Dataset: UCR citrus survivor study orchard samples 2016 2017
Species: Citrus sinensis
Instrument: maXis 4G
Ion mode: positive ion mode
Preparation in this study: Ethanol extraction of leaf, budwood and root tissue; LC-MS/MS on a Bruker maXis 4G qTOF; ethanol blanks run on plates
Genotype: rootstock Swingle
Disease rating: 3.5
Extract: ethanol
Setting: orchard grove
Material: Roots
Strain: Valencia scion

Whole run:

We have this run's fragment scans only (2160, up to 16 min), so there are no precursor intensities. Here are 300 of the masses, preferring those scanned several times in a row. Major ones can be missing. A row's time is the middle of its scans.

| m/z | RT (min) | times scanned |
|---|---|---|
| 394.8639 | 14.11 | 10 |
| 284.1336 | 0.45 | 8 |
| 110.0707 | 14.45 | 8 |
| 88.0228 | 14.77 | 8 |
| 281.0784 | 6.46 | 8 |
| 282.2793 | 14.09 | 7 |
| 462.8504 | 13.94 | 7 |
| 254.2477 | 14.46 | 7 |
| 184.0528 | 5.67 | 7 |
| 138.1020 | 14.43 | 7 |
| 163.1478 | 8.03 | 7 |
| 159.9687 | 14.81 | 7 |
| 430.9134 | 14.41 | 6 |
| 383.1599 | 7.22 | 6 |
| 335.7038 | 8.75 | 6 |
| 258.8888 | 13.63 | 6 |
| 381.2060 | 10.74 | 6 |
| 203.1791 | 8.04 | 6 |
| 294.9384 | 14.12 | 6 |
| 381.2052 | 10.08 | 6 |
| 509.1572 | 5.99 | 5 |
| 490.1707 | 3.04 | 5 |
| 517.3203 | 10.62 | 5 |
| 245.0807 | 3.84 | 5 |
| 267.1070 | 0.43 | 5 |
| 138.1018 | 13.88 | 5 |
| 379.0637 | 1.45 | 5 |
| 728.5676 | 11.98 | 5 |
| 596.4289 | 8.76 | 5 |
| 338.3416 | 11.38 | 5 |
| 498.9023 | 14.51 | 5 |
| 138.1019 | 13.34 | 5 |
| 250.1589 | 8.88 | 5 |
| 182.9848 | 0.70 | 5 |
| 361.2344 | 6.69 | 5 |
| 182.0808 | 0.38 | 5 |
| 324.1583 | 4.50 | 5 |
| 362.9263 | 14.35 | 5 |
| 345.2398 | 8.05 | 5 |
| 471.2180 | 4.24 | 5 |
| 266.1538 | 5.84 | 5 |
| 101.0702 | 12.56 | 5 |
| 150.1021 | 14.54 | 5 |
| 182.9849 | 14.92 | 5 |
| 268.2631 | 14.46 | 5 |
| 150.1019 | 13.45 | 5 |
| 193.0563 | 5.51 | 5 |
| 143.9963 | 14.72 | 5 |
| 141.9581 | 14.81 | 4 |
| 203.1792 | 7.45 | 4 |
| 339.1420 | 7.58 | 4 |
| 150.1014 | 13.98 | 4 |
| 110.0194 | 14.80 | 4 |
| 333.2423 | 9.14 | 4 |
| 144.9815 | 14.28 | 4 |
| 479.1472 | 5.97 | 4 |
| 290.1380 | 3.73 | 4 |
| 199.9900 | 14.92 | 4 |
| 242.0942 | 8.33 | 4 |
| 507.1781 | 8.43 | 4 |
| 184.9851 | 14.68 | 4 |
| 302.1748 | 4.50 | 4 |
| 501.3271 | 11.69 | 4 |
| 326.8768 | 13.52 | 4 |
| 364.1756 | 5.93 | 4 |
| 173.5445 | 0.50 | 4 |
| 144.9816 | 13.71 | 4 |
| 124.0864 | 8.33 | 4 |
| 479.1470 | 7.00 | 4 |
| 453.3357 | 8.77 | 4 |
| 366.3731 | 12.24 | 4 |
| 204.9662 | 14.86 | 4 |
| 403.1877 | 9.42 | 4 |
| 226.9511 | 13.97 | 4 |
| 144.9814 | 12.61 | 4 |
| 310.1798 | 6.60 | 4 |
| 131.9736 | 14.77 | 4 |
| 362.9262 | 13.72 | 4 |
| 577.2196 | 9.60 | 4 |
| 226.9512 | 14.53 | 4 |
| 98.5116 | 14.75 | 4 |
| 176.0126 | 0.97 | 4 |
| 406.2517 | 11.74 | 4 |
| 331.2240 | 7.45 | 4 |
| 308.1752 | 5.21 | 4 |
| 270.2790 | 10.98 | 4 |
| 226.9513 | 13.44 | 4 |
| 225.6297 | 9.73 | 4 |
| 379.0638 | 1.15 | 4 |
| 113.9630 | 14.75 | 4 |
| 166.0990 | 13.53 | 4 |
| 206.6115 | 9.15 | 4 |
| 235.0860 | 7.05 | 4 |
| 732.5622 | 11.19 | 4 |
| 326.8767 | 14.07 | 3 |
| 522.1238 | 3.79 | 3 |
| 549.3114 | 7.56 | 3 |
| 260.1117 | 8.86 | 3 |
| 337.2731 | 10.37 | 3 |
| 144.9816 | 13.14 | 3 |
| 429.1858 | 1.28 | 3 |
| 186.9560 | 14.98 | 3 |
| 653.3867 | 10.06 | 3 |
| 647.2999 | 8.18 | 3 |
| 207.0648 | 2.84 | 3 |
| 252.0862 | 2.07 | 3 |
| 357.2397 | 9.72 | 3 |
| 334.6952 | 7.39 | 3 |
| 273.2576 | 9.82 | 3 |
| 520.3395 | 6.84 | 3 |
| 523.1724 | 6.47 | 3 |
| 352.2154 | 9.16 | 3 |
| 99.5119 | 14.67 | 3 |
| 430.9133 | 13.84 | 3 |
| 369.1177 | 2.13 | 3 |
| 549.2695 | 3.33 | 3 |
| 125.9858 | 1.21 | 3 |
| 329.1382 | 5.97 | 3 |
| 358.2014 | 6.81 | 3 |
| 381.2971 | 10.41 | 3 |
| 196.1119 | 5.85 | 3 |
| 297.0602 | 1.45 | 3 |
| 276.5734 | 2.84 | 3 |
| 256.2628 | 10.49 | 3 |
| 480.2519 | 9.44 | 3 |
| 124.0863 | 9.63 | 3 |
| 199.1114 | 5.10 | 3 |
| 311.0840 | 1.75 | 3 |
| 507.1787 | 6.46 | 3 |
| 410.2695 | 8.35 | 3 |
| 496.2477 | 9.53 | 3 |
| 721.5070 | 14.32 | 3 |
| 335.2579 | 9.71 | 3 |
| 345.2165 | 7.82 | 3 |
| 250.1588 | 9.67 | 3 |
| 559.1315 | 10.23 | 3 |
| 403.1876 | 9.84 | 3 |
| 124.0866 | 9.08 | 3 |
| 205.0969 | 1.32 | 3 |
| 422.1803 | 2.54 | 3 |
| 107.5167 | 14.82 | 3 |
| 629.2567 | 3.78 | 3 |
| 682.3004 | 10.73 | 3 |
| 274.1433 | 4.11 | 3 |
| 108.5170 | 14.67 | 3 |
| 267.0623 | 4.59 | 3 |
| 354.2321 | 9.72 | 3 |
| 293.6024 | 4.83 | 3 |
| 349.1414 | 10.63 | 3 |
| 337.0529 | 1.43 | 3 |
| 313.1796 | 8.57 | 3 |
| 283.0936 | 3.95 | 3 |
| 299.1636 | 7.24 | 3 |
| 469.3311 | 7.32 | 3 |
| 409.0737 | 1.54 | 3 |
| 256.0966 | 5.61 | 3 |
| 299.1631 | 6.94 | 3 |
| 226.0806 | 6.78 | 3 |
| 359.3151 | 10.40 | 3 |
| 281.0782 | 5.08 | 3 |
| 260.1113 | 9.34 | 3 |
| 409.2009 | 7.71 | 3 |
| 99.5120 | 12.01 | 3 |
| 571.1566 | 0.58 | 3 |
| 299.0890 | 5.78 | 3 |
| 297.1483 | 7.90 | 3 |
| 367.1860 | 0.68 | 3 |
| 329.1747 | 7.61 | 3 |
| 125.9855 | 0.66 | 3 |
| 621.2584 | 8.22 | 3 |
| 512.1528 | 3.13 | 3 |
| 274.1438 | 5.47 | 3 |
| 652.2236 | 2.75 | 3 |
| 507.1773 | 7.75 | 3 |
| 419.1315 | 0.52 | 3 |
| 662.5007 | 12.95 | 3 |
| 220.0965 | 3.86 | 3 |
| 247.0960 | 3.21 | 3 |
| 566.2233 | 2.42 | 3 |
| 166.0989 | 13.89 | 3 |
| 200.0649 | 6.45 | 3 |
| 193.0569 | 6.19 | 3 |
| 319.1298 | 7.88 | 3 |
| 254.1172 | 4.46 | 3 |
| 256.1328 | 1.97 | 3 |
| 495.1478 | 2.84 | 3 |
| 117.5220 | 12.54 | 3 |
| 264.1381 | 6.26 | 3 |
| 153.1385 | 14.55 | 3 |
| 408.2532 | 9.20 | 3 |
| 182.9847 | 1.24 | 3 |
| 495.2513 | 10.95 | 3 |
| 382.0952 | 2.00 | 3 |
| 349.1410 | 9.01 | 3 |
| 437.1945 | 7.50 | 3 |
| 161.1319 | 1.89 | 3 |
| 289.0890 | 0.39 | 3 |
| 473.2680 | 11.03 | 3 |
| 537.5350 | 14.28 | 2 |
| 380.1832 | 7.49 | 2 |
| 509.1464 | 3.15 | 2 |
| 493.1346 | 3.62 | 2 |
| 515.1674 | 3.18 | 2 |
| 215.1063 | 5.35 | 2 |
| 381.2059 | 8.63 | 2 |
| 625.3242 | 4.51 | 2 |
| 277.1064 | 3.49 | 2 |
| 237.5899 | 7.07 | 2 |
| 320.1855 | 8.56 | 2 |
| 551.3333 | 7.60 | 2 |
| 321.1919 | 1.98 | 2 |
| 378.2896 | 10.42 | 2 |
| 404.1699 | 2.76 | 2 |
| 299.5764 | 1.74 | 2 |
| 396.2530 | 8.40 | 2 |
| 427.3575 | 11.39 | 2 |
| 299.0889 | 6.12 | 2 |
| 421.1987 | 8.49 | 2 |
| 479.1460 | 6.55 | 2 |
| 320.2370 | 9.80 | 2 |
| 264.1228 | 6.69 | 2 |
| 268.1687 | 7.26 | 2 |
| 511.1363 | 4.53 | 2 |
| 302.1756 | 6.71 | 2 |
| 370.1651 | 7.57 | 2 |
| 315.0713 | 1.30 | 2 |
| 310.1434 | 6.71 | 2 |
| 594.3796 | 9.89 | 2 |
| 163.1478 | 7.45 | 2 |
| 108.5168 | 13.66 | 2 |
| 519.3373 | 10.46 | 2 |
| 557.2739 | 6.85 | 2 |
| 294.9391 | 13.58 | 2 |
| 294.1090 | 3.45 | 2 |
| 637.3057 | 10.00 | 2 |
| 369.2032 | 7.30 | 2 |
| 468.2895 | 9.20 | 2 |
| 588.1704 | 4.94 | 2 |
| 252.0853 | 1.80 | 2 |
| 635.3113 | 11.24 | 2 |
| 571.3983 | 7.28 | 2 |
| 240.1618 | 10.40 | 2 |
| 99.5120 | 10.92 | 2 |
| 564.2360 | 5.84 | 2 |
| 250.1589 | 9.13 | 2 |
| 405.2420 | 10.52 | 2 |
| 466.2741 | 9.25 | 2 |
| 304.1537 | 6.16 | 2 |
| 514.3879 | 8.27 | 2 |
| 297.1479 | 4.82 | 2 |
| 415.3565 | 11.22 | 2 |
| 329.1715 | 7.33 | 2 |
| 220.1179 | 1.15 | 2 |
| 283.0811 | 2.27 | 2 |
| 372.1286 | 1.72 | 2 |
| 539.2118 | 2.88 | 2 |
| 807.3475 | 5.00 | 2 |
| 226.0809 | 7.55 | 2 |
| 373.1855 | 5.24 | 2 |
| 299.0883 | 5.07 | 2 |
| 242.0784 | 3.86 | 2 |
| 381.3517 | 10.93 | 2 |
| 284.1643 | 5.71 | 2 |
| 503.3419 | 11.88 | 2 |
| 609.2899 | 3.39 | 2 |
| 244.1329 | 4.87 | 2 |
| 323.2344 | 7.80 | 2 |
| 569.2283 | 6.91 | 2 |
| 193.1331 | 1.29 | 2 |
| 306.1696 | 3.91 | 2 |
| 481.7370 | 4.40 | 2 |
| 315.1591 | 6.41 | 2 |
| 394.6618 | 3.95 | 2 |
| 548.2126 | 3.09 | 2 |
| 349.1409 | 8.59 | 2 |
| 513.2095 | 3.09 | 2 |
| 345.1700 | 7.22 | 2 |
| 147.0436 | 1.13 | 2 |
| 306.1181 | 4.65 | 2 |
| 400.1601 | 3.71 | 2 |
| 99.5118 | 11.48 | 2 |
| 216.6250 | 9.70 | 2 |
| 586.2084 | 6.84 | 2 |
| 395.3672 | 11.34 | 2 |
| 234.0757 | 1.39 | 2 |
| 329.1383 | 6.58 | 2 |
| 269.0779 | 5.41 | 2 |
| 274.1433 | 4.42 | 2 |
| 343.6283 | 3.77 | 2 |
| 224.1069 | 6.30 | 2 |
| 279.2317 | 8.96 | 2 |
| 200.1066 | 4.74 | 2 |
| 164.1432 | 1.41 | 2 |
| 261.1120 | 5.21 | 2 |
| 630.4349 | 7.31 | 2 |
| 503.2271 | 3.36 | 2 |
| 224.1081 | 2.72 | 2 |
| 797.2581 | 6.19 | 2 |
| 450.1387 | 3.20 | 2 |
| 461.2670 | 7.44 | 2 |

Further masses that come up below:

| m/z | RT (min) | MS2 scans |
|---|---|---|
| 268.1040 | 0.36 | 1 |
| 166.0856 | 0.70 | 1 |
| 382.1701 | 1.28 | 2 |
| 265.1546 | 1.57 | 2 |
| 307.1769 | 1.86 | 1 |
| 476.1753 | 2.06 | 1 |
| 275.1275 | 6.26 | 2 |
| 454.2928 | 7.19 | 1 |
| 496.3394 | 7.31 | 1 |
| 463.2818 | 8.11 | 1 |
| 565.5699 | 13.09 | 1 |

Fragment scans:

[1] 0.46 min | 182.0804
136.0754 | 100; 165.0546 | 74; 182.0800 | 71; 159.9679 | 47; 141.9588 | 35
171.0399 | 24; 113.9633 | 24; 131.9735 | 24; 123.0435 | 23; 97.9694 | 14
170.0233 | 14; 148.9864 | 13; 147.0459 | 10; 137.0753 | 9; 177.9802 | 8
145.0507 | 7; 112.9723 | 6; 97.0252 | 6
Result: [M+H]+ of C9H11NO3: Tyrosine, NC(Cc1ccc(O)cc1)C(=O)O.

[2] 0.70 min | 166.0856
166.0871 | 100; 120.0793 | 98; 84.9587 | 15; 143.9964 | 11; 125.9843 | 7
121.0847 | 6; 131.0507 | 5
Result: Likely Phenylalanine, NC(Cc1ccccc1)C(=O)O (C9H11NO2, [M+H]+). Likely class: Carboxylic acids and derivatives. A better scan would help confirm this.
Possible structures for C9H11NO2 [M+H]+ (probability):
  90% Phenylalanine, NC(Cc1ccccc1)C(=O)O
  10% none of these
Assigned peaks:
  120.0793 = C8H10N+ phenylalanine immonium
  166.0871 = C9H12NO2+ precursor

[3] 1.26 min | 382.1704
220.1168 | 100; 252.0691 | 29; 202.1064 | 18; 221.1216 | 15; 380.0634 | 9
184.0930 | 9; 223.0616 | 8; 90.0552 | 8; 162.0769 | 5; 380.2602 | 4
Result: [M+H]+ of C15H27NO10; a weak lead is CC(C)(COC1OC(CO)C(O)C(O)C1O)C(O)C(=O)NCCC(=O)O or something close to it. Likely class: Fatty Acyls.
Possible structures for C15H27NO10 [M+H]+ (probability):
  22% CC(C)(COC1OC(CO)C(O)C(O)C1O)C(O)C(=O)NCCC(=O)O
  78% none of these
Assigned peaks:
  90.0552 = C3H8NO2+
  162.0769 = C6H12NO4+
  202.1064 = C9H16NO4+
  220.1168 = C9H18NO5+
  252.0691 = C8H14NO8+

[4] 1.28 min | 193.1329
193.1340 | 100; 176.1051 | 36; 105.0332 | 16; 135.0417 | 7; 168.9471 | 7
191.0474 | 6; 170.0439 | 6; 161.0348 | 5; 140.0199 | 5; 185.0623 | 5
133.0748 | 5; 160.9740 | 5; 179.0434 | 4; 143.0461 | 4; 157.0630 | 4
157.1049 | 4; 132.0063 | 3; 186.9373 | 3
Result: Tentatively Aminobutyl benzamide, NCCCCNC(=O)c1ccccc1 (C11H16N2O, [M+H]+).

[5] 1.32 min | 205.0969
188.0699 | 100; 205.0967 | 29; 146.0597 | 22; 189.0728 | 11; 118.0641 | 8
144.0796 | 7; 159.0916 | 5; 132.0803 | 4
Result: Putatively Tryptophan (C11H12N2O2, [M+H]+): c1(CC(N)C(=O)O)c[nH]c2ccccc12 Could also be O=C(O)CNCc1c[nH]c2ccccc12. Class: Organoheterocyclic compounds > Indoles and derivatives.
Assigned peaks:
  118.0641 = C8H8N+ (C3H5NO2 lost)
  132.0803 = C9H10N+ (C2H3NO2 lost)
  144.0796 = C10H10N+ (CH3NO2 lost)
  146.0597 = C9H8NO+ (C2H5NO lost)
  159.0916 = C10H11N2+ (CH2O2 lost)
  188.0699 = C11H10NO2+ (NH3 lost)
  205.0967 = C11H13N2O2+ precursor

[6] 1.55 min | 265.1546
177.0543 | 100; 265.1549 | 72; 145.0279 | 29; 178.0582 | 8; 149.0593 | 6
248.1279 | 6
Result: [M+H]+, C14H20N2O3, N(CCCCN)C(=O)C=Cc1ccc(O)c(OC)c1, Feruloylputrescine [level 2] No standard was run, so an isomer is possible. Class: Cinnamic acids and derivatives.
Assigned peaks:
  145.0279 = C9H5O2+
  149.0593 = C9H9O2+
  177.0543 = C10H9O3+ feruloyl acylium
  248.1279 = C14H18NO3+ (NH3 lost)
  265.1549 = C14H21N2O3+ precursor

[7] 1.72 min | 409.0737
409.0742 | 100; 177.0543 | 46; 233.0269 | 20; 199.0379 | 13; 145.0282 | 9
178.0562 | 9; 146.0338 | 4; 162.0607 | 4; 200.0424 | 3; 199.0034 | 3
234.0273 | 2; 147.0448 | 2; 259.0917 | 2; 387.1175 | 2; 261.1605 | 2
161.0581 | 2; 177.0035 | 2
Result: Likely O-Feruloylgalactaric acid, COc1cc(C=CC(=O)OC(C(=O)O)C(O)C(O)C(O)C(=O)O)ccc1O (C16H18O11, [M+Na]+). Likely class: Organooxygen compounds.
Possible structures for C16H18O11 [M+Na]+ (probability):
  81% O-Feruloylgalactaric acid, COc1cc(C=CC(=O)OC(C(=O)O)C(O)C(O)C(O)C(=O)O)ccc1O
  19% none of these
Assigned peaks:
  145.0282 = C9H5O2+
  147.0448 = C9H7O2+ coumaroyl acylium
  177.0035 = C5H5O7+
  177.0543 = C10H9O3+ feruloyl acylium
  259.0917 = C13H16NaO4+
  409.0742 = C16H18NaO11+ precursor

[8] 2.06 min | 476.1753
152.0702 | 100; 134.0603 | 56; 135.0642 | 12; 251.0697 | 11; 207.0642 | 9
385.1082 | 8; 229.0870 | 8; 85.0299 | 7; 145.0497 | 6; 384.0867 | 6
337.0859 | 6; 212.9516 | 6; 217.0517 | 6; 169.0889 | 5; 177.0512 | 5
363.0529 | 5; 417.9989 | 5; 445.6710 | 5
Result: [M+H]+ of C20H29NO12; a weak lead is NC(=O)C(OC1OC(COC2OC(CO)C(O)C(O)C2O)C(O)C(O)C1O)c1ccccc1 or something close to it.
Possible structures for C20H29NO12 [M+H]+ (probability):
  14% NC(=O)C(OC1OC(COC2OC(CO)C(O)C(O)C2O)C(O)C(O)C1O)c1ccccc1
  5% CNc1ccccc1C(=O)OC1OC(COC2OC(CO)C(O)C(O)C2O)C(O)C(O)C1O (in silico)
  81% none of these
Assigned peaks:
  134.0603 = C8H8NO+
  145.0497 = C6H9O4+
  152.0702 = C8H10NO2+
  207.0642 = C11H11O4+
  229.0870 = C14H13O3+
  251.0697 = C16H11O3+
  363.0529 = C13H15O12+

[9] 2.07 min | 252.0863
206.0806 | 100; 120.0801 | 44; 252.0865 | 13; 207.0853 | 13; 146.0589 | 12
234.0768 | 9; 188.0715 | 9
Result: Likely n-carboxyacetyl-d-phenylalanine, O=C(O)CC(=O)NC(Cc1ccccc1)C(=O)O (C12H13NO5, [M+H]+). Likely class: Carboxylic acids and derivatives.
Possible structures for C12H13NO5 [M+H]+ (probability):
  74% n-carboxyacetyl-d-phenylalanine, O=C(O)CC(=O)NC(Cc1ccccc1)C(=O)O
  26% none of these
Assigned peaks:
  120.0801 = C8H10N+ phenylalanine immonium
  146.0589 = C9H8NO+
  188.0715 = C11H10NO2+ (CH2O2 + H2O lost)
  206.0806 = C11H12NO3+ (CH2O2 lost)
  234.0768 = C12H12NO4+ (H2O lost)
  252.0865 = C12H14NO5+ precursor

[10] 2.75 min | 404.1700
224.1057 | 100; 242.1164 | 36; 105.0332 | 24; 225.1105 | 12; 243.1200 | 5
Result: [M+H]+ of C21H25NO7; a weak lead is O=C(NCC(OC1OC(CO)C(O)C(O)C1O)c1ccccc1)c1ccccc1 or something close to it.
Assigned peaks:
  105.0332 = C7H5O+
  224.1057 = C15H14NO+
  242.1164 = C15H16NO2+

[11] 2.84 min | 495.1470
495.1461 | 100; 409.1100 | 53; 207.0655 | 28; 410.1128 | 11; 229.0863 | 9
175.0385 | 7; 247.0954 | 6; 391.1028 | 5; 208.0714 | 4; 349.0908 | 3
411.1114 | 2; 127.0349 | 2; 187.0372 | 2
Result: Likely COc1cc(C=CC(=O)OCC2OC(OC(C)(C)C(=O)O)C(O)C(O)C2O)cc(OC)c1O or a close isomer (C21H28O12, [M+Na]+). Likely class: Cinnamic acids and derivatives.
Assigned peaks:
  175.0385 = C10H7O3+
  207.0655 = C11H11O4+
  229.0863 = C14H13O3+
  495.1461 = C21H28NaO12+ precursor

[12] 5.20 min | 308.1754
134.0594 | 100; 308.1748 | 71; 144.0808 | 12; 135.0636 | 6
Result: Likely Evodiamide, CNc1ccccc1C(=O)N(C)CCc1c[nH]c2ccccc12 (C19H21N3O, [M+H]+).
Possible structures for C19H21N3O [M+H]+ (probability):
  74% Evodiamide, CNc1ccccc1C(=O)N(C)CCc1c[nH]c2ccccc12
  26% none of these
Assigned peaks:
  134.0594 = C8H8NO+
  144.0808 = C10H10N+
  308.1748 = C19H22N3O+ precursor

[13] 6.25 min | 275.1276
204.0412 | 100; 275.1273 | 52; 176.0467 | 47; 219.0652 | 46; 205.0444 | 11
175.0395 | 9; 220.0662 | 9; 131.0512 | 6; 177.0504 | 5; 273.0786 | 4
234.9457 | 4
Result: [M+H]+ of C16H18O4; a weak lead is O-Methylcedrelopsin, COc1cc2ccc(=O)oc2c(CC=C(C)C)c1OC or something close to it. Likely class: Coumarins and derivatives.
Assigned peaks:
  175.0395 = C10H7O3+
  219.0652 = C12H11O4+ (C4H8 lost)
  275.1273 = C16H19O4+ precursor

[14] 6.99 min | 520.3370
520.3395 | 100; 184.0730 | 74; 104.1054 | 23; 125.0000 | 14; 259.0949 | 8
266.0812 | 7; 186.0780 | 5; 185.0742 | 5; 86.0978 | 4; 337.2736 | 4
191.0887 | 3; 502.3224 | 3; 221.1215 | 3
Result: Fragments are those of a lysophosphatidylcholine. Mass fits LPC 18:2, C26H50NO7P, as [M+H]+.
Assigned peaks:
  104.1054 = C5H14NO+
  125.0000 = C2H6O4P+
  184.0730 = C5H15NO4P+
  337.2736 = C21H37O3+
  520.3395 = C26H51NO7P+ precursor

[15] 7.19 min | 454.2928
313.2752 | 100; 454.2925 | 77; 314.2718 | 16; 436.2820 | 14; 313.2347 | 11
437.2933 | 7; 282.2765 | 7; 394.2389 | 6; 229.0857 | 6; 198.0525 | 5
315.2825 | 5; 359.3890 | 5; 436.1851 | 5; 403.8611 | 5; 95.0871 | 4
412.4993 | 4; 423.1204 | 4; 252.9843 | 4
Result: LPE 16:0, C21H44NO7P, [M+H]+; lysophosphatidylethanolamine by its class-specific fragments. Branching and the place of the chain on the backbone are not determined.
Assigned peaks:
  198.0525 = C5H13NO5P+
  282.2765 = C18H36NO+
  313.2347 = C18H33O4+
  313.2752 = C19H37O3+
  436.2820 = C21H43NO6P+ (H2O lost)
  454.2925 = C21H45NO7P+ precursor

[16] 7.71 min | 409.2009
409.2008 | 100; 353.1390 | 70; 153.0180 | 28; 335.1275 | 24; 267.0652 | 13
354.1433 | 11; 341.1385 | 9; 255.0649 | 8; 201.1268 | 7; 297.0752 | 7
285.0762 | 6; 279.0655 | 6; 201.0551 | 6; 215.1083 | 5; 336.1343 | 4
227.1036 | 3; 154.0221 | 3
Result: [M+H]+ of C25H28O5; a weak lead is Abyssinone V, CC(C)=CCc1cc(C2CC(=O)c3c(O)cc(O)cc3O2)cc(CC=C(C)C)c1O or something close to it. Likely class: Flavonoids.
Possible structures for C25H28O5 [M+H]+ (probability):
  36% Abyssinone V, CC(C)=CCc1cc(C2CC(=O)c3c(O)cc(O)cc3O2)cc(CC=C(C)C)c1O
  5% CC(C)=CCc1cc(C2CC(=O)c3c(O)cc(O)cc3O2)cc2c1OC(C)(C)CC2
  59% none of these
Assigned peaks:
  153.0180 = C7H5O4+
  201.0551 = C12H9O3+
  201.1268 = C14H17O+
  255.0649 = C15H11O4+
  267.0652 = C16H11O4+
  279.0655 = C17H11O4+
  285.0762 = C16H13O5+
  297.0752 = C17H13O5+
  335.1275 = C21H19O4+ (C4H10O lost)
  341.1385 = C20H21O5+ (C5H8 lost)
  353.1390 = C21H21O5+ (C4H8 lost)
  409.2008 = C25H29O5+ precursor

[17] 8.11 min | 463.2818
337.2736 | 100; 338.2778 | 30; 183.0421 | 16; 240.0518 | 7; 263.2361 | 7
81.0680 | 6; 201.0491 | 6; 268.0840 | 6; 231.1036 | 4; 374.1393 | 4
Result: [M+H]+ of C23H43O7P; a weak lead is CCCCCC=CCC=CCCCCCCCC(=O)OCC(O)COP(=O)(O)OCC or something close to it. A better scan would help confirm this.
Assigned peaks:
  183.0421 = C5H12O5P+
  263.2361 = C18H31O+
  337.2736 = C21H37O3+

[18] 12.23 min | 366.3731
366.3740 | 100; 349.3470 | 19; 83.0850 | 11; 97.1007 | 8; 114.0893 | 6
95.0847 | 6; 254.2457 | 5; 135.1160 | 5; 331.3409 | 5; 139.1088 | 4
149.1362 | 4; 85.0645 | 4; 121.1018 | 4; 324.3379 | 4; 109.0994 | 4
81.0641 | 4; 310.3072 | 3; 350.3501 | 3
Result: Likely the lipid FA 24:1 amide (C24H47NO, [M+H]+).
Assigned peaks:
  83.0850 = C6H11+
  85.0645 = C5H9O+
  95.0847 = C7H11+
  97.1007 = C7H13+
  121.1018 = C9H13+
  135.1160 = C10H15+
  254.2457 = C16H32NO+
  349.3470 = C24H45O+ (NH3 lost)
  366.3740 = C24H48NO+ precursor

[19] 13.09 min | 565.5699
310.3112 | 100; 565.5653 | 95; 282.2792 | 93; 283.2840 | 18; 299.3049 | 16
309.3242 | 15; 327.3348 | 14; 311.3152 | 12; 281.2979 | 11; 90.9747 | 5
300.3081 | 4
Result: Likely N-[2-(hexadecanoylamino)ethyl]octadecanamide, CCCCCCCCCCCCCCCCCC(=O)NCCNC(=O)CCCCCCCCCCCCCCC or a close isomer (C36H72N2O2, [M+H]+).
Assigned peaks:
  282.2792 = C18H36NO+
  299.3049 = C18H39N2O+
  309.3242 = C20H41N2+
  310.3112 = C20H40NO+
  327.3348 = C20H43N2O+
  565.5653 = C36H73N2O2+ precursor

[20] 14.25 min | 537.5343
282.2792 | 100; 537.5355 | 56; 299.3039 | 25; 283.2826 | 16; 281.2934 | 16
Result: [M+H]+ of C34H68N2O2; a weak lead is N-[2-(hexadecanoylamino)ethyl]hexadecanamide, CCCCCCCCCCCCCCCC(=O)NCCNC(=O)CCCCCCCCCCCCCCC or something close to it. Likely class: Fatty Acyls.
Assigned peaks:
  281.2934 = C18H37N2+
  282.2792 = C18H36NO+
  299.3039 = C18H39N2O+
  537.5355 = C34H69N2O2+ precursor

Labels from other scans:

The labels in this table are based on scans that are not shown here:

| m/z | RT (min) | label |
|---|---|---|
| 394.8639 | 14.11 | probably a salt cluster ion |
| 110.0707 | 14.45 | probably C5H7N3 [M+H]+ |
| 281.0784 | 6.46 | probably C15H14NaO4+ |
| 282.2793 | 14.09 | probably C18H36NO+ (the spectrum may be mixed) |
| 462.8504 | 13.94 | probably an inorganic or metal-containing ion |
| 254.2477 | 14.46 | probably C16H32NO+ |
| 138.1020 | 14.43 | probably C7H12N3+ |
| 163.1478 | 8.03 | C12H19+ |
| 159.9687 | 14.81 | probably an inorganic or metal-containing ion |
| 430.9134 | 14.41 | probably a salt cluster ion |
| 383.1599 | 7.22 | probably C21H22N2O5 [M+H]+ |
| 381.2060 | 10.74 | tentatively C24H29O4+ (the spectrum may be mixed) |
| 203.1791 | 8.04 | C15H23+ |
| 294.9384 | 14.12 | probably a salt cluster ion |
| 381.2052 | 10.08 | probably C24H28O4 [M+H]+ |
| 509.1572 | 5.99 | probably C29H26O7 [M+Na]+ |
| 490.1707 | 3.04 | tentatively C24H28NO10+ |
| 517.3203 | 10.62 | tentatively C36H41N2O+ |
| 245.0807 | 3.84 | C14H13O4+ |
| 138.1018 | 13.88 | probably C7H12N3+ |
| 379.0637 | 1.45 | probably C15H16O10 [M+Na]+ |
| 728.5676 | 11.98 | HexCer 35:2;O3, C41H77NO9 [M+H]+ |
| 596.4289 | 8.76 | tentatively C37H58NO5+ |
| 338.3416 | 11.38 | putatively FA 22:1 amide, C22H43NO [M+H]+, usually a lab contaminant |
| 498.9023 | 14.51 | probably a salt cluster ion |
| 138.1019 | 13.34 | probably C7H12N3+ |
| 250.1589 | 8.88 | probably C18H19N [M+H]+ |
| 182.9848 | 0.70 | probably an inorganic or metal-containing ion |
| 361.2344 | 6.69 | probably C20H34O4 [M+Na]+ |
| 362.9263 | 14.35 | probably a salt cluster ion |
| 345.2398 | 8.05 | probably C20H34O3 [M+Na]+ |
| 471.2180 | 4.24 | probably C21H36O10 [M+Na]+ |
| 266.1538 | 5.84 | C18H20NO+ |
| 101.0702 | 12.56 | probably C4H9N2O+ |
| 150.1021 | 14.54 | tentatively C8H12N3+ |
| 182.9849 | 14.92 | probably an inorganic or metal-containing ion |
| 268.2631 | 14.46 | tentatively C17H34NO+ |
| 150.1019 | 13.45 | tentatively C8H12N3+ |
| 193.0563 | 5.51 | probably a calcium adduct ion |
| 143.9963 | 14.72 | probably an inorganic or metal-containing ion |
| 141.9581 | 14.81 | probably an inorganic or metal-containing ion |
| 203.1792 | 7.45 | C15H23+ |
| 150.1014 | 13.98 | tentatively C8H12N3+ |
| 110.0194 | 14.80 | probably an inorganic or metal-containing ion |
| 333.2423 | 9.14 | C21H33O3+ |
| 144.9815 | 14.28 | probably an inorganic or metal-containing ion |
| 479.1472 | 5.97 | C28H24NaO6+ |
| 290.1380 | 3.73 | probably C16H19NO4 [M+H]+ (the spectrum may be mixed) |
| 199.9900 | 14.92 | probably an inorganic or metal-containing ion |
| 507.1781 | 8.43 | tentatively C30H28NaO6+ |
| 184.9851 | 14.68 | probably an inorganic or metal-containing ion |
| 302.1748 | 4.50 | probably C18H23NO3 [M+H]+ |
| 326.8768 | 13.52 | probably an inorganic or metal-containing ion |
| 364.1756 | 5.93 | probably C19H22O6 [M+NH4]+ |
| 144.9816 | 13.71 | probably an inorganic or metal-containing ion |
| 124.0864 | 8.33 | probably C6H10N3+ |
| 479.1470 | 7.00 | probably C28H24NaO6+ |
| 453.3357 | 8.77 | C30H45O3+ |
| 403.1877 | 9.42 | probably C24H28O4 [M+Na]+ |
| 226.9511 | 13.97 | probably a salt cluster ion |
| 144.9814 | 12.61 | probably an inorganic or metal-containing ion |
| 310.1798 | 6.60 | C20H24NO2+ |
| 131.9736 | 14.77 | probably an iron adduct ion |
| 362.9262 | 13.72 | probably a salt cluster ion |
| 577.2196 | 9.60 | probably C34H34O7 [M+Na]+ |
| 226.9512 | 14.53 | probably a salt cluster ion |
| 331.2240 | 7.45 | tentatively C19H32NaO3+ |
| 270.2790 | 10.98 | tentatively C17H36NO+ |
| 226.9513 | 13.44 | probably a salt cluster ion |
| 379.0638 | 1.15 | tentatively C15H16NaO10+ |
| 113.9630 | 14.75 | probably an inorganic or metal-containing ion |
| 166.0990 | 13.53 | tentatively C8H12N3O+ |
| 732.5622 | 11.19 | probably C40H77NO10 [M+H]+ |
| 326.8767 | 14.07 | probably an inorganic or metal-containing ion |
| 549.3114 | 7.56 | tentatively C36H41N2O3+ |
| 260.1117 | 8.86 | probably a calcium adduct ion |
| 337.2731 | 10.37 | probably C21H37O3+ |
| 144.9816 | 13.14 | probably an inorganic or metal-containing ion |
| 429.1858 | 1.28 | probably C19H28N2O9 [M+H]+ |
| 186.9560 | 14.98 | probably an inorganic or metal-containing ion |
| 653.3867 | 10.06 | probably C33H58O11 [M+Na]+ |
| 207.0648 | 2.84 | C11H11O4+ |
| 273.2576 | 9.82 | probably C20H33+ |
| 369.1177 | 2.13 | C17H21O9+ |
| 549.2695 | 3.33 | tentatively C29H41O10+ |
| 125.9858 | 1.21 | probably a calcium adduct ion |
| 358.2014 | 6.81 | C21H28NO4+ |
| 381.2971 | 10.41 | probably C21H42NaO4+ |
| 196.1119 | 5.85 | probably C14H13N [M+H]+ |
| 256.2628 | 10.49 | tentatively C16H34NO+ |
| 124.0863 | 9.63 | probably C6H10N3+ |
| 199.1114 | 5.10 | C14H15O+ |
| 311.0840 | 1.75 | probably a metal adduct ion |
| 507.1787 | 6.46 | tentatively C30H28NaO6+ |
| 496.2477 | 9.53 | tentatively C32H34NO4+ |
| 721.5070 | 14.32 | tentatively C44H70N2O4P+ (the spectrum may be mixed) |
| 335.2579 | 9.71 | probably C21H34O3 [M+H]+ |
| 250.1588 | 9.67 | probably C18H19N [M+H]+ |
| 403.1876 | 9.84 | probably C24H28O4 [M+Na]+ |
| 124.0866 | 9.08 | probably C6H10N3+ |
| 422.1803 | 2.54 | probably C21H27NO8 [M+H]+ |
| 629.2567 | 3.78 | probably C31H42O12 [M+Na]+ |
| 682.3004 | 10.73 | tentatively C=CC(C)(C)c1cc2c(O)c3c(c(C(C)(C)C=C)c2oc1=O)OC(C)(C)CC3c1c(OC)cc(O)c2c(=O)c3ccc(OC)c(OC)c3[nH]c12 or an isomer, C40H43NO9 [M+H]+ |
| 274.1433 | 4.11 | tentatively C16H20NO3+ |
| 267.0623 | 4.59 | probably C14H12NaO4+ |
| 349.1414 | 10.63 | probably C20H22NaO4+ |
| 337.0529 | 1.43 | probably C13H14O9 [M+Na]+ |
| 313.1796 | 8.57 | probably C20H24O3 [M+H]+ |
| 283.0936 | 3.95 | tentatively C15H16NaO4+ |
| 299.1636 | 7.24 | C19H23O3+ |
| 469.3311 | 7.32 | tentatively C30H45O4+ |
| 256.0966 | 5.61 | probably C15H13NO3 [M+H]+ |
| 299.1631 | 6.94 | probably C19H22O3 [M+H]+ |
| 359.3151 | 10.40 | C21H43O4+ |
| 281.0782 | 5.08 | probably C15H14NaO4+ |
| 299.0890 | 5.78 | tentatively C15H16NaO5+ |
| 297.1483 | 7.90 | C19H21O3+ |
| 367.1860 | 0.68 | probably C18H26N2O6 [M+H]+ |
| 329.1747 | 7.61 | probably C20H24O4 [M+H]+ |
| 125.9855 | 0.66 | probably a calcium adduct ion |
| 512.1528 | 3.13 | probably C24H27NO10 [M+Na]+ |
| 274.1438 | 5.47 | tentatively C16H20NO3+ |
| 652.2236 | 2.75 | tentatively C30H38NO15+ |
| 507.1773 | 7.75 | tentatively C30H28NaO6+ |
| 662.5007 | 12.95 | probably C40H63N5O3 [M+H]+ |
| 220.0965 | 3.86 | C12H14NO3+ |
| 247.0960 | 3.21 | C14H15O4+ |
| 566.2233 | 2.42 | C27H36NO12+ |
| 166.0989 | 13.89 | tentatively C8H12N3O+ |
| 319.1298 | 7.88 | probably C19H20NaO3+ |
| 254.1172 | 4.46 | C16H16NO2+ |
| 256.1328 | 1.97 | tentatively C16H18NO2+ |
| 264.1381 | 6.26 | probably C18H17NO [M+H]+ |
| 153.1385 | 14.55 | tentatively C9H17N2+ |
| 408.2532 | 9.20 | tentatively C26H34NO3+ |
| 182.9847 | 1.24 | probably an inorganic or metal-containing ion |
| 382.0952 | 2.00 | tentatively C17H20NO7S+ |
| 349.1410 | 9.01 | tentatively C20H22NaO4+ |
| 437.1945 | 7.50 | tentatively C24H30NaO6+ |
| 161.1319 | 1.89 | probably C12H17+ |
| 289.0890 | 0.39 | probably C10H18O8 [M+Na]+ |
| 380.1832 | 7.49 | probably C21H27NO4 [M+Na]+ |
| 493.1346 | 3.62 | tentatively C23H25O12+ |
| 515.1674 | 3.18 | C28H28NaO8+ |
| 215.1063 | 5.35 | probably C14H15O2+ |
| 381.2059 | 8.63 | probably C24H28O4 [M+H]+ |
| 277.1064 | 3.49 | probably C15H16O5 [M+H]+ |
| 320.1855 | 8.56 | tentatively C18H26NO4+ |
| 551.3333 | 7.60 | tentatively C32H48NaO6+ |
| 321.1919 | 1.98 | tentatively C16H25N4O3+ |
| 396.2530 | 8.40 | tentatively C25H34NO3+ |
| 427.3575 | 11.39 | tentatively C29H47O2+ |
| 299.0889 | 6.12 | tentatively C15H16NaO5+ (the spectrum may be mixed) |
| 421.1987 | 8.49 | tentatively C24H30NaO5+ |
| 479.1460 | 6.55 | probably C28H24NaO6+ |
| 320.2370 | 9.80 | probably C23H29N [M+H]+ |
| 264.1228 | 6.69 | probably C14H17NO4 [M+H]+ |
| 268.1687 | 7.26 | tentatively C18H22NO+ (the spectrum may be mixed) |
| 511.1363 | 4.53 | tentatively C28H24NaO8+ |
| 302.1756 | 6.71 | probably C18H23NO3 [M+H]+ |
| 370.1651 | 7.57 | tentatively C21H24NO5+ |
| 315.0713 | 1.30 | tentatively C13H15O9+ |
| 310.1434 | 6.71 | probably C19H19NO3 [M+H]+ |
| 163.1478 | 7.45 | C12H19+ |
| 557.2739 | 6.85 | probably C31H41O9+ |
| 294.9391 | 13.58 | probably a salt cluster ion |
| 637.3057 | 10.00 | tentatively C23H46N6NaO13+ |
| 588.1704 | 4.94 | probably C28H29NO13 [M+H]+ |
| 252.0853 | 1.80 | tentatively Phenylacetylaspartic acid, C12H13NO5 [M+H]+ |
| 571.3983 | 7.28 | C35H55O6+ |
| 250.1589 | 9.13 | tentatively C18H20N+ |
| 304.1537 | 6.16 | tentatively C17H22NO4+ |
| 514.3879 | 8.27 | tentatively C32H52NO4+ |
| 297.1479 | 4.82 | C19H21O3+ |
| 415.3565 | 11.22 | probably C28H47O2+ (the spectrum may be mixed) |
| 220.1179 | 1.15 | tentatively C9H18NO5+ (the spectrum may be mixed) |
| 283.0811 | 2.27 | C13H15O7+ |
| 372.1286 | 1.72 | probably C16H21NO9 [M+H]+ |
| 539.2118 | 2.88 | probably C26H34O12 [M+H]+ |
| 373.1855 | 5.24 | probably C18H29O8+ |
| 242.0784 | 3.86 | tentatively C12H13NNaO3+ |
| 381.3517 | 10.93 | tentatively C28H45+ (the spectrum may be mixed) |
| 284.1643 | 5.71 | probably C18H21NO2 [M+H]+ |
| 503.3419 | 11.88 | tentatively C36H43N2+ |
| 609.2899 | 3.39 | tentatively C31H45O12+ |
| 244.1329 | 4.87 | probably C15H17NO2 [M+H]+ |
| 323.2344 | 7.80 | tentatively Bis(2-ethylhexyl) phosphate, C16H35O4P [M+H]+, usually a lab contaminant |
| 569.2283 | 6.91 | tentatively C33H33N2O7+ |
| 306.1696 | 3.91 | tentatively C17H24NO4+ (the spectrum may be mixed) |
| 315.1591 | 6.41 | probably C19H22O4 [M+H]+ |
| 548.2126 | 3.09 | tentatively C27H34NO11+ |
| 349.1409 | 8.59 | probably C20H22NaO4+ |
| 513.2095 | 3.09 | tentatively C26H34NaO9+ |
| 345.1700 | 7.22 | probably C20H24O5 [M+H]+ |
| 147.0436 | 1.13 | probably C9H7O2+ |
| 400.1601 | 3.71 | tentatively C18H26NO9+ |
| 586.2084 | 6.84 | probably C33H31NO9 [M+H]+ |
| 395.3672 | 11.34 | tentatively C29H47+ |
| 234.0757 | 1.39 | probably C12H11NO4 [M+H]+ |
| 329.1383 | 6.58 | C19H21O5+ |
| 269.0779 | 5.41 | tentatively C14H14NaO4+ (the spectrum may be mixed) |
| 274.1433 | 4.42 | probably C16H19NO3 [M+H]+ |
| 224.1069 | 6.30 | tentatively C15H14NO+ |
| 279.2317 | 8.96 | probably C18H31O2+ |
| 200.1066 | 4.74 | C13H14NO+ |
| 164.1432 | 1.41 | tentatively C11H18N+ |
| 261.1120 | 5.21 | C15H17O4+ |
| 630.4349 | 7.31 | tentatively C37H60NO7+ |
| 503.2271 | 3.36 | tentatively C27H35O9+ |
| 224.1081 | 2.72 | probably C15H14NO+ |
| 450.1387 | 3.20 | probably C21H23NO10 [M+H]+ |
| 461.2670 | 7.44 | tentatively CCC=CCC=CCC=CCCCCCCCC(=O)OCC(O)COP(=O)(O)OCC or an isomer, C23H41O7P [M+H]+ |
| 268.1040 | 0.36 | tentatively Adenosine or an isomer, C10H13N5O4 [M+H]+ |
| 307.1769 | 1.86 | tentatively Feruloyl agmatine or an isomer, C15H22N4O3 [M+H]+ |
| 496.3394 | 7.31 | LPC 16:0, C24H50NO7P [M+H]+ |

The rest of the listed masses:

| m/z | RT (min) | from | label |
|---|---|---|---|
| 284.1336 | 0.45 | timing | probably [M+NH4]+ of the molecule that gives 289.0890 (C10H18O8) |
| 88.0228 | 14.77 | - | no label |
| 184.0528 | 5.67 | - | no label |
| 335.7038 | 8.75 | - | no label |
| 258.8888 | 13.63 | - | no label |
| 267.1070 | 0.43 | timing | probably [M+H]+ of the molecule that gives 289.0890 (C10H18O8) |
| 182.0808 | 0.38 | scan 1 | likely Tyrosine, C9H11NO3 [M+H]+ |
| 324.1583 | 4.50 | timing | probably [M+Na]+ of the molecule that gives 302.1748 (C18H23NO3) |
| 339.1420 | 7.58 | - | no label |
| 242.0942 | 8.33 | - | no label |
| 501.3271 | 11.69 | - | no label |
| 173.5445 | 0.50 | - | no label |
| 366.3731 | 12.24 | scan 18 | likely FA 24:1 amide, C24H47NO [M+H]+, usually a lab contaminant |
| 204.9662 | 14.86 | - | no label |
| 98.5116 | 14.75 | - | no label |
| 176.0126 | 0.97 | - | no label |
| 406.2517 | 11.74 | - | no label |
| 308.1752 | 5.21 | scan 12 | likely Evodiamide, C19H21N3O [M+H]+ |
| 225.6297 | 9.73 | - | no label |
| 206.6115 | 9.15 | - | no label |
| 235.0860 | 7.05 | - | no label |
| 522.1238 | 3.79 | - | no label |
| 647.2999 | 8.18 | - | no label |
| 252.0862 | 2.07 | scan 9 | likely n-carboxyacetyl-d-phenylalanine, C12H13NO5 [M+H]+ |
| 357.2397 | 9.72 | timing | probably [M+Na]+ of the molecule that gives 335.2579 (C21H34O3) |
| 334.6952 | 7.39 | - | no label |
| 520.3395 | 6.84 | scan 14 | LPC 18:2, C26H50NO7P [M+H]+ |
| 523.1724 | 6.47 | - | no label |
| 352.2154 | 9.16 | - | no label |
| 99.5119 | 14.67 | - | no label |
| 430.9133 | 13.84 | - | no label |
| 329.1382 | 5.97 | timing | probably [M+H-H2O]+ of the molecule that gives 364.1756 (C19H22O6) |
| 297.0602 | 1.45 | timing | probably [M+H-H2O]+ of the molecule that gives 337.0529 (C13H14O9) |
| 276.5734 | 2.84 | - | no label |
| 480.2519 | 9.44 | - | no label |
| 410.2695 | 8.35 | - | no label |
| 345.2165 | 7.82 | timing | probably [M+Na]+ of the molecule that gives 323.2344 (tentatively Bis(2-ethylhexyl) phosphate), usually a lab contaminant |
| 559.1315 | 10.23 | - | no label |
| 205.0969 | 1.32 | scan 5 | putatively Tryptophan or an isomer, C11H12N2O2 [M+H]+ |
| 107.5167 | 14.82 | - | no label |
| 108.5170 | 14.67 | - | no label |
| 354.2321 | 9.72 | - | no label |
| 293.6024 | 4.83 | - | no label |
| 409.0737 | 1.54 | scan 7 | likely O-Feruloylgalactaric acid, C16H18O11 [M+Na]+ |
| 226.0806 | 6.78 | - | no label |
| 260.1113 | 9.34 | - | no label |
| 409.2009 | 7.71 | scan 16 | tentatively Abyssinone V or an isomer, C25H28O5 [M+H]+ |
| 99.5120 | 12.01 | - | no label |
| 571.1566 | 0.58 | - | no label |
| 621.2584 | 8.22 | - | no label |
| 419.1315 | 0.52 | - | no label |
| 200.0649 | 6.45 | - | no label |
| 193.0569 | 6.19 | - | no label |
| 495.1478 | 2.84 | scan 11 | likely COc1cc(C=CC(=O)OCC2OC(OC(C)(C)C(=O)O)C(O)C(O)C2O)cc(OC)c1O or an isomer, C21H28O12 [M+Na]+ |
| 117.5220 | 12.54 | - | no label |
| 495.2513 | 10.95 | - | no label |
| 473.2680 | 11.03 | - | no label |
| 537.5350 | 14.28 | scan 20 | tentatively N-[2-(hexadecanoylamino)ethyl]hexadecanamide or an isomer, C34H68N2O2 [M+H]+, usually a lab contaminant |
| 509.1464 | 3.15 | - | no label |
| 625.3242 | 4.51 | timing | probably [2M+Na]+ of the molecule that gives 302.1748 (C18H23NO3) |
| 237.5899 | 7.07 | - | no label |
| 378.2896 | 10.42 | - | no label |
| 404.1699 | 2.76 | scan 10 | tentatively O=C(NCC(OC1OC(CO)C(O)C(O)C1O)c1ccccc1)c1ccccc1 or an isomer, C21H25NO7 [M+H]+ |
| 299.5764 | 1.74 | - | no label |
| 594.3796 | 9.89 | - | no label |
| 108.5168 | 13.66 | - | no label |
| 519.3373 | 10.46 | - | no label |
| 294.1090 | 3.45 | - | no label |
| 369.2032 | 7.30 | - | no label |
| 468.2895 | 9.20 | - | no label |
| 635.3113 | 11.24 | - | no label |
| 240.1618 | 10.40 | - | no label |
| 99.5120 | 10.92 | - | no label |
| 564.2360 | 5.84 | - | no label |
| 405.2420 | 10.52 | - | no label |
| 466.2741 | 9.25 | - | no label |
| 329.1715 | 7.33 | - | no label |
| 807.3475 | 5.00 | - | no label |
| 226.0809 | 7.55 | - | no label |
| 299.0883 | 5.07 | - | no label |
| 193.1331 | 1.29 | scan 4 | tentatively Aminobutyl benzamide, C11H16N2O [M+H]+ |
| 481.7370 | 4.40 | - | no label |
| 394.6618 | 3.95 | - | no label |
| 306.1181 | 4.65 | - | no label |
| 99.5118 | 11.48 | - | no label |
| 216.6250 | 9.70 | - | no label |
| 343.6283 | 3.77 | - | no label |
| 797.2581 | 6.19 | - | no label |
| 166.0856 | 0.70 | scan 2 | likely Phenylalanine, C9H11NO2 [M+H]+ |
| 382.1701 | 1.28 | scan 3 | tentatively CC(C)(COC1OC(CO)C(O)C(O)C1O)C(O)C(=O)NCCC(=O)O or an isomer, C15H27NO10 [M+H]+ |
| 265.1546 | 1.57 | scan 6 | putatively Feruloylputrescine, C14H20N2O3 [M+H]+ |
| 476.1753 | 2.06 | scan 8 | tentatively NC(=O)C(OC1OC(COC2OC(CO)C(O)C(O)C2O)C(O)C(O)C1O)c1ccccc1 or an isomer, C20H29NO12 [M+H]+ |
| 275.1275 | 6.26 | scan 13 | tentatively O-Methylcedrelopsin or an isomer, C16H18O4 [M+H]+ |
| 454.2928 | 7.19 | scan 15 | LPE 16:0, C21H44NO7P [M+H]+ |
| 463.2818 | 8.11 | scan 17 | tentatively CCCCCC=CCC=CCCCCCCCC(=O)OCC(O)COP(=O)(O)OCC or an isomer, C23H43O7P [M+H]+ |
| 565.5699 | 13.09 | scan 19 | likely N-[2-(hexadecanoylamino)ethyl]octadecanamide or an isomer, C36H72N2O2 [M+H]+, usually a lab contaminant |

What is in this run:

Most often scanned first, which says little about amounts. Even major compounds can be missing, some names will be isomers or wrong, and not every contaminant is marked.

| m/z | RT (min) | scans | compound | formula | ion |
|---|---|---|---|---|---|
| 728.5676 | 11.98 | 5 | HexCer 35:2;O3 | C41H77NO9 | [M+H]+ |
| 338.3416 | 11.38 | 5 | putatively FA 22:1 amide, usually a lab contaminant | C22H43NO | [M+H]+ |
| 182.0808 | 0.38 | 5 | likely Tyrosine | C9H11NO3 | [M+H]+ |
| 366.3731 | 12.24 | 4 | likely FA 24:1 amide, usually a lab contaminant | C24H47NO | [M+H]+ |
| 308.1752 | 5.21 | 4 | likely Evodiamide | C19H21N3O | [M+H]+ |
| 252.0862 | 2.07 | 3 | likely n-carboxyacetyl-d-phenylalanine | C12H13NO5 | [M+H]+ |
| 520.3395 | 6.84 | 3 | LPC 18:2 | C26H50NO7P | [M+H]+ |
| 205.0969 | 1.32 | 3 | putatively Tryptophan or an isomer | C11H12N2O2 | [M+H]+ |
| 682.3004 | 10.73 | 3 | tentatively C=CC(C)(C)c1cc2c(O)c3c(c(C(C)(C)C=C)c2oc1=O)OC(C)(C)CC3c1c(OC)cc(O)c2c(=O)c3ccc(OC)c(OC)c3[nH]c12 or an isomer | C40H43NO9 | [M+H]+ |
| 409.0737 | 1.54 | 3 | likely O-Feruloylgalactaric acid | C16H18O11 | [M+Na]+ |
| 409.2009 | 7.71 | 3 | tentatively Abyssinone V or an isomer | C25H28O5 | [M+H]+ |
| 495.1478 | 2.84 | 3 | likely COc1cc(C=CC(=O)OCC2OC(OC(C)(C)C(=O)O)C(O)C(O)C2O)cc(OC)c1O or an isomer | C21H28O12 | [M+Na]+ |
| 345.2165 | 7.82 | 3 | tentatively Bis(2-ethylhexyl) phosphate, usually a lab contaminant | C16H35O4P | probably [M+Na]+ |
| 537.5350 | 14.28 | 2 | tentatively N-[2-(hexadecanoylamino)ethyl]hexadecanamide or an isomer, usually a lab contaminant | C34H68N2O2 | [M+H]+ |
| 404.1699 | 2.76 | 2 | tentatively O=C(NCC(OC1OC(CO)C(O)C(O)C1O)c1ccccc1)c1ccccc1 or an isomer | C21H25NO7 | [M+H]+ |
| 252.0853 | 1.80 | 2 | tentatively Phenylacetylaspartic acid | C12H13NO5 | [M+H]+ |
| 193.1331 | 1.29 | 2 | tentatively Aminobutyl benzamide | C11H16N2O | [M+H]+ |
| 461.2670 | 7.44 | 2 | tentatively CCC=CCC=CCC=CCCCCCCCC(=O)OCC(O)COP(=O)(O)OCC or an isomer | C23H41O7P | [M+H]+ |
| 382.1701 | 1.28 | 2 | tentatively CC(C)(COC1OC(CO)C(O)C(O)C1O)C(O)C(=O)NCCC(=O)O or an isomer | C15H27NO10 | [M+H]+ |
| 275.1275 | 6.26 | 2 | tentatively O-Methylcedrelopsin or an isomer | C16H18O4 | [M+H]+ |
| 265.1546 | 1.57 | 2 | putatively Feruloylputrescine | C14H20N2O3 | [M+H]+ |
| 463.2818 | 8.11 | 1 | tentatively CCCCCC=CCC=CCCCCCCCC(=O)OCC(O)COP(=O)(O)OCC or an isomer | C23H43O7P | [M+H]+ |
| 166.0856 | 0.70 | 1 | likely Phenylalanine | C9H11NO2 | [M+H]+ |
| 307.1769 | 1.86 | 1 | tentatively Feruloyl agmatine or an isomer | C15H22N4O3 | [M+H]+ |
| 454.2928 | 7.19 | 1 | LPE 16:0 | C21H44NO7P | [M+H]+ |
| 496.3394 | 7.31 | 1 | LPC 16:0 | C24H50NO7P | [M+H]+ |
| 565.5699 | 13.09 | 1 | likely N-[2-(hexadecanoylamino)ethyl]octadecanamide or an isomer, usually a lab contaminant | C36H72N2O2 | [M+H]+ |
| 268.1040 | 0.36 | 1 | tentatively Adenosine or an isomer | C10H13N5O4 | [M+H]+ |
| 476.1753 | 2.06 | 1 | tentatively NC(=O)C(OC1OC(COC2OC(CO)C(O)C(O)C2O)C(O)C(O)C1O)c1ccccc1 or an isomer | C20H29NO12 | [M+H]+ |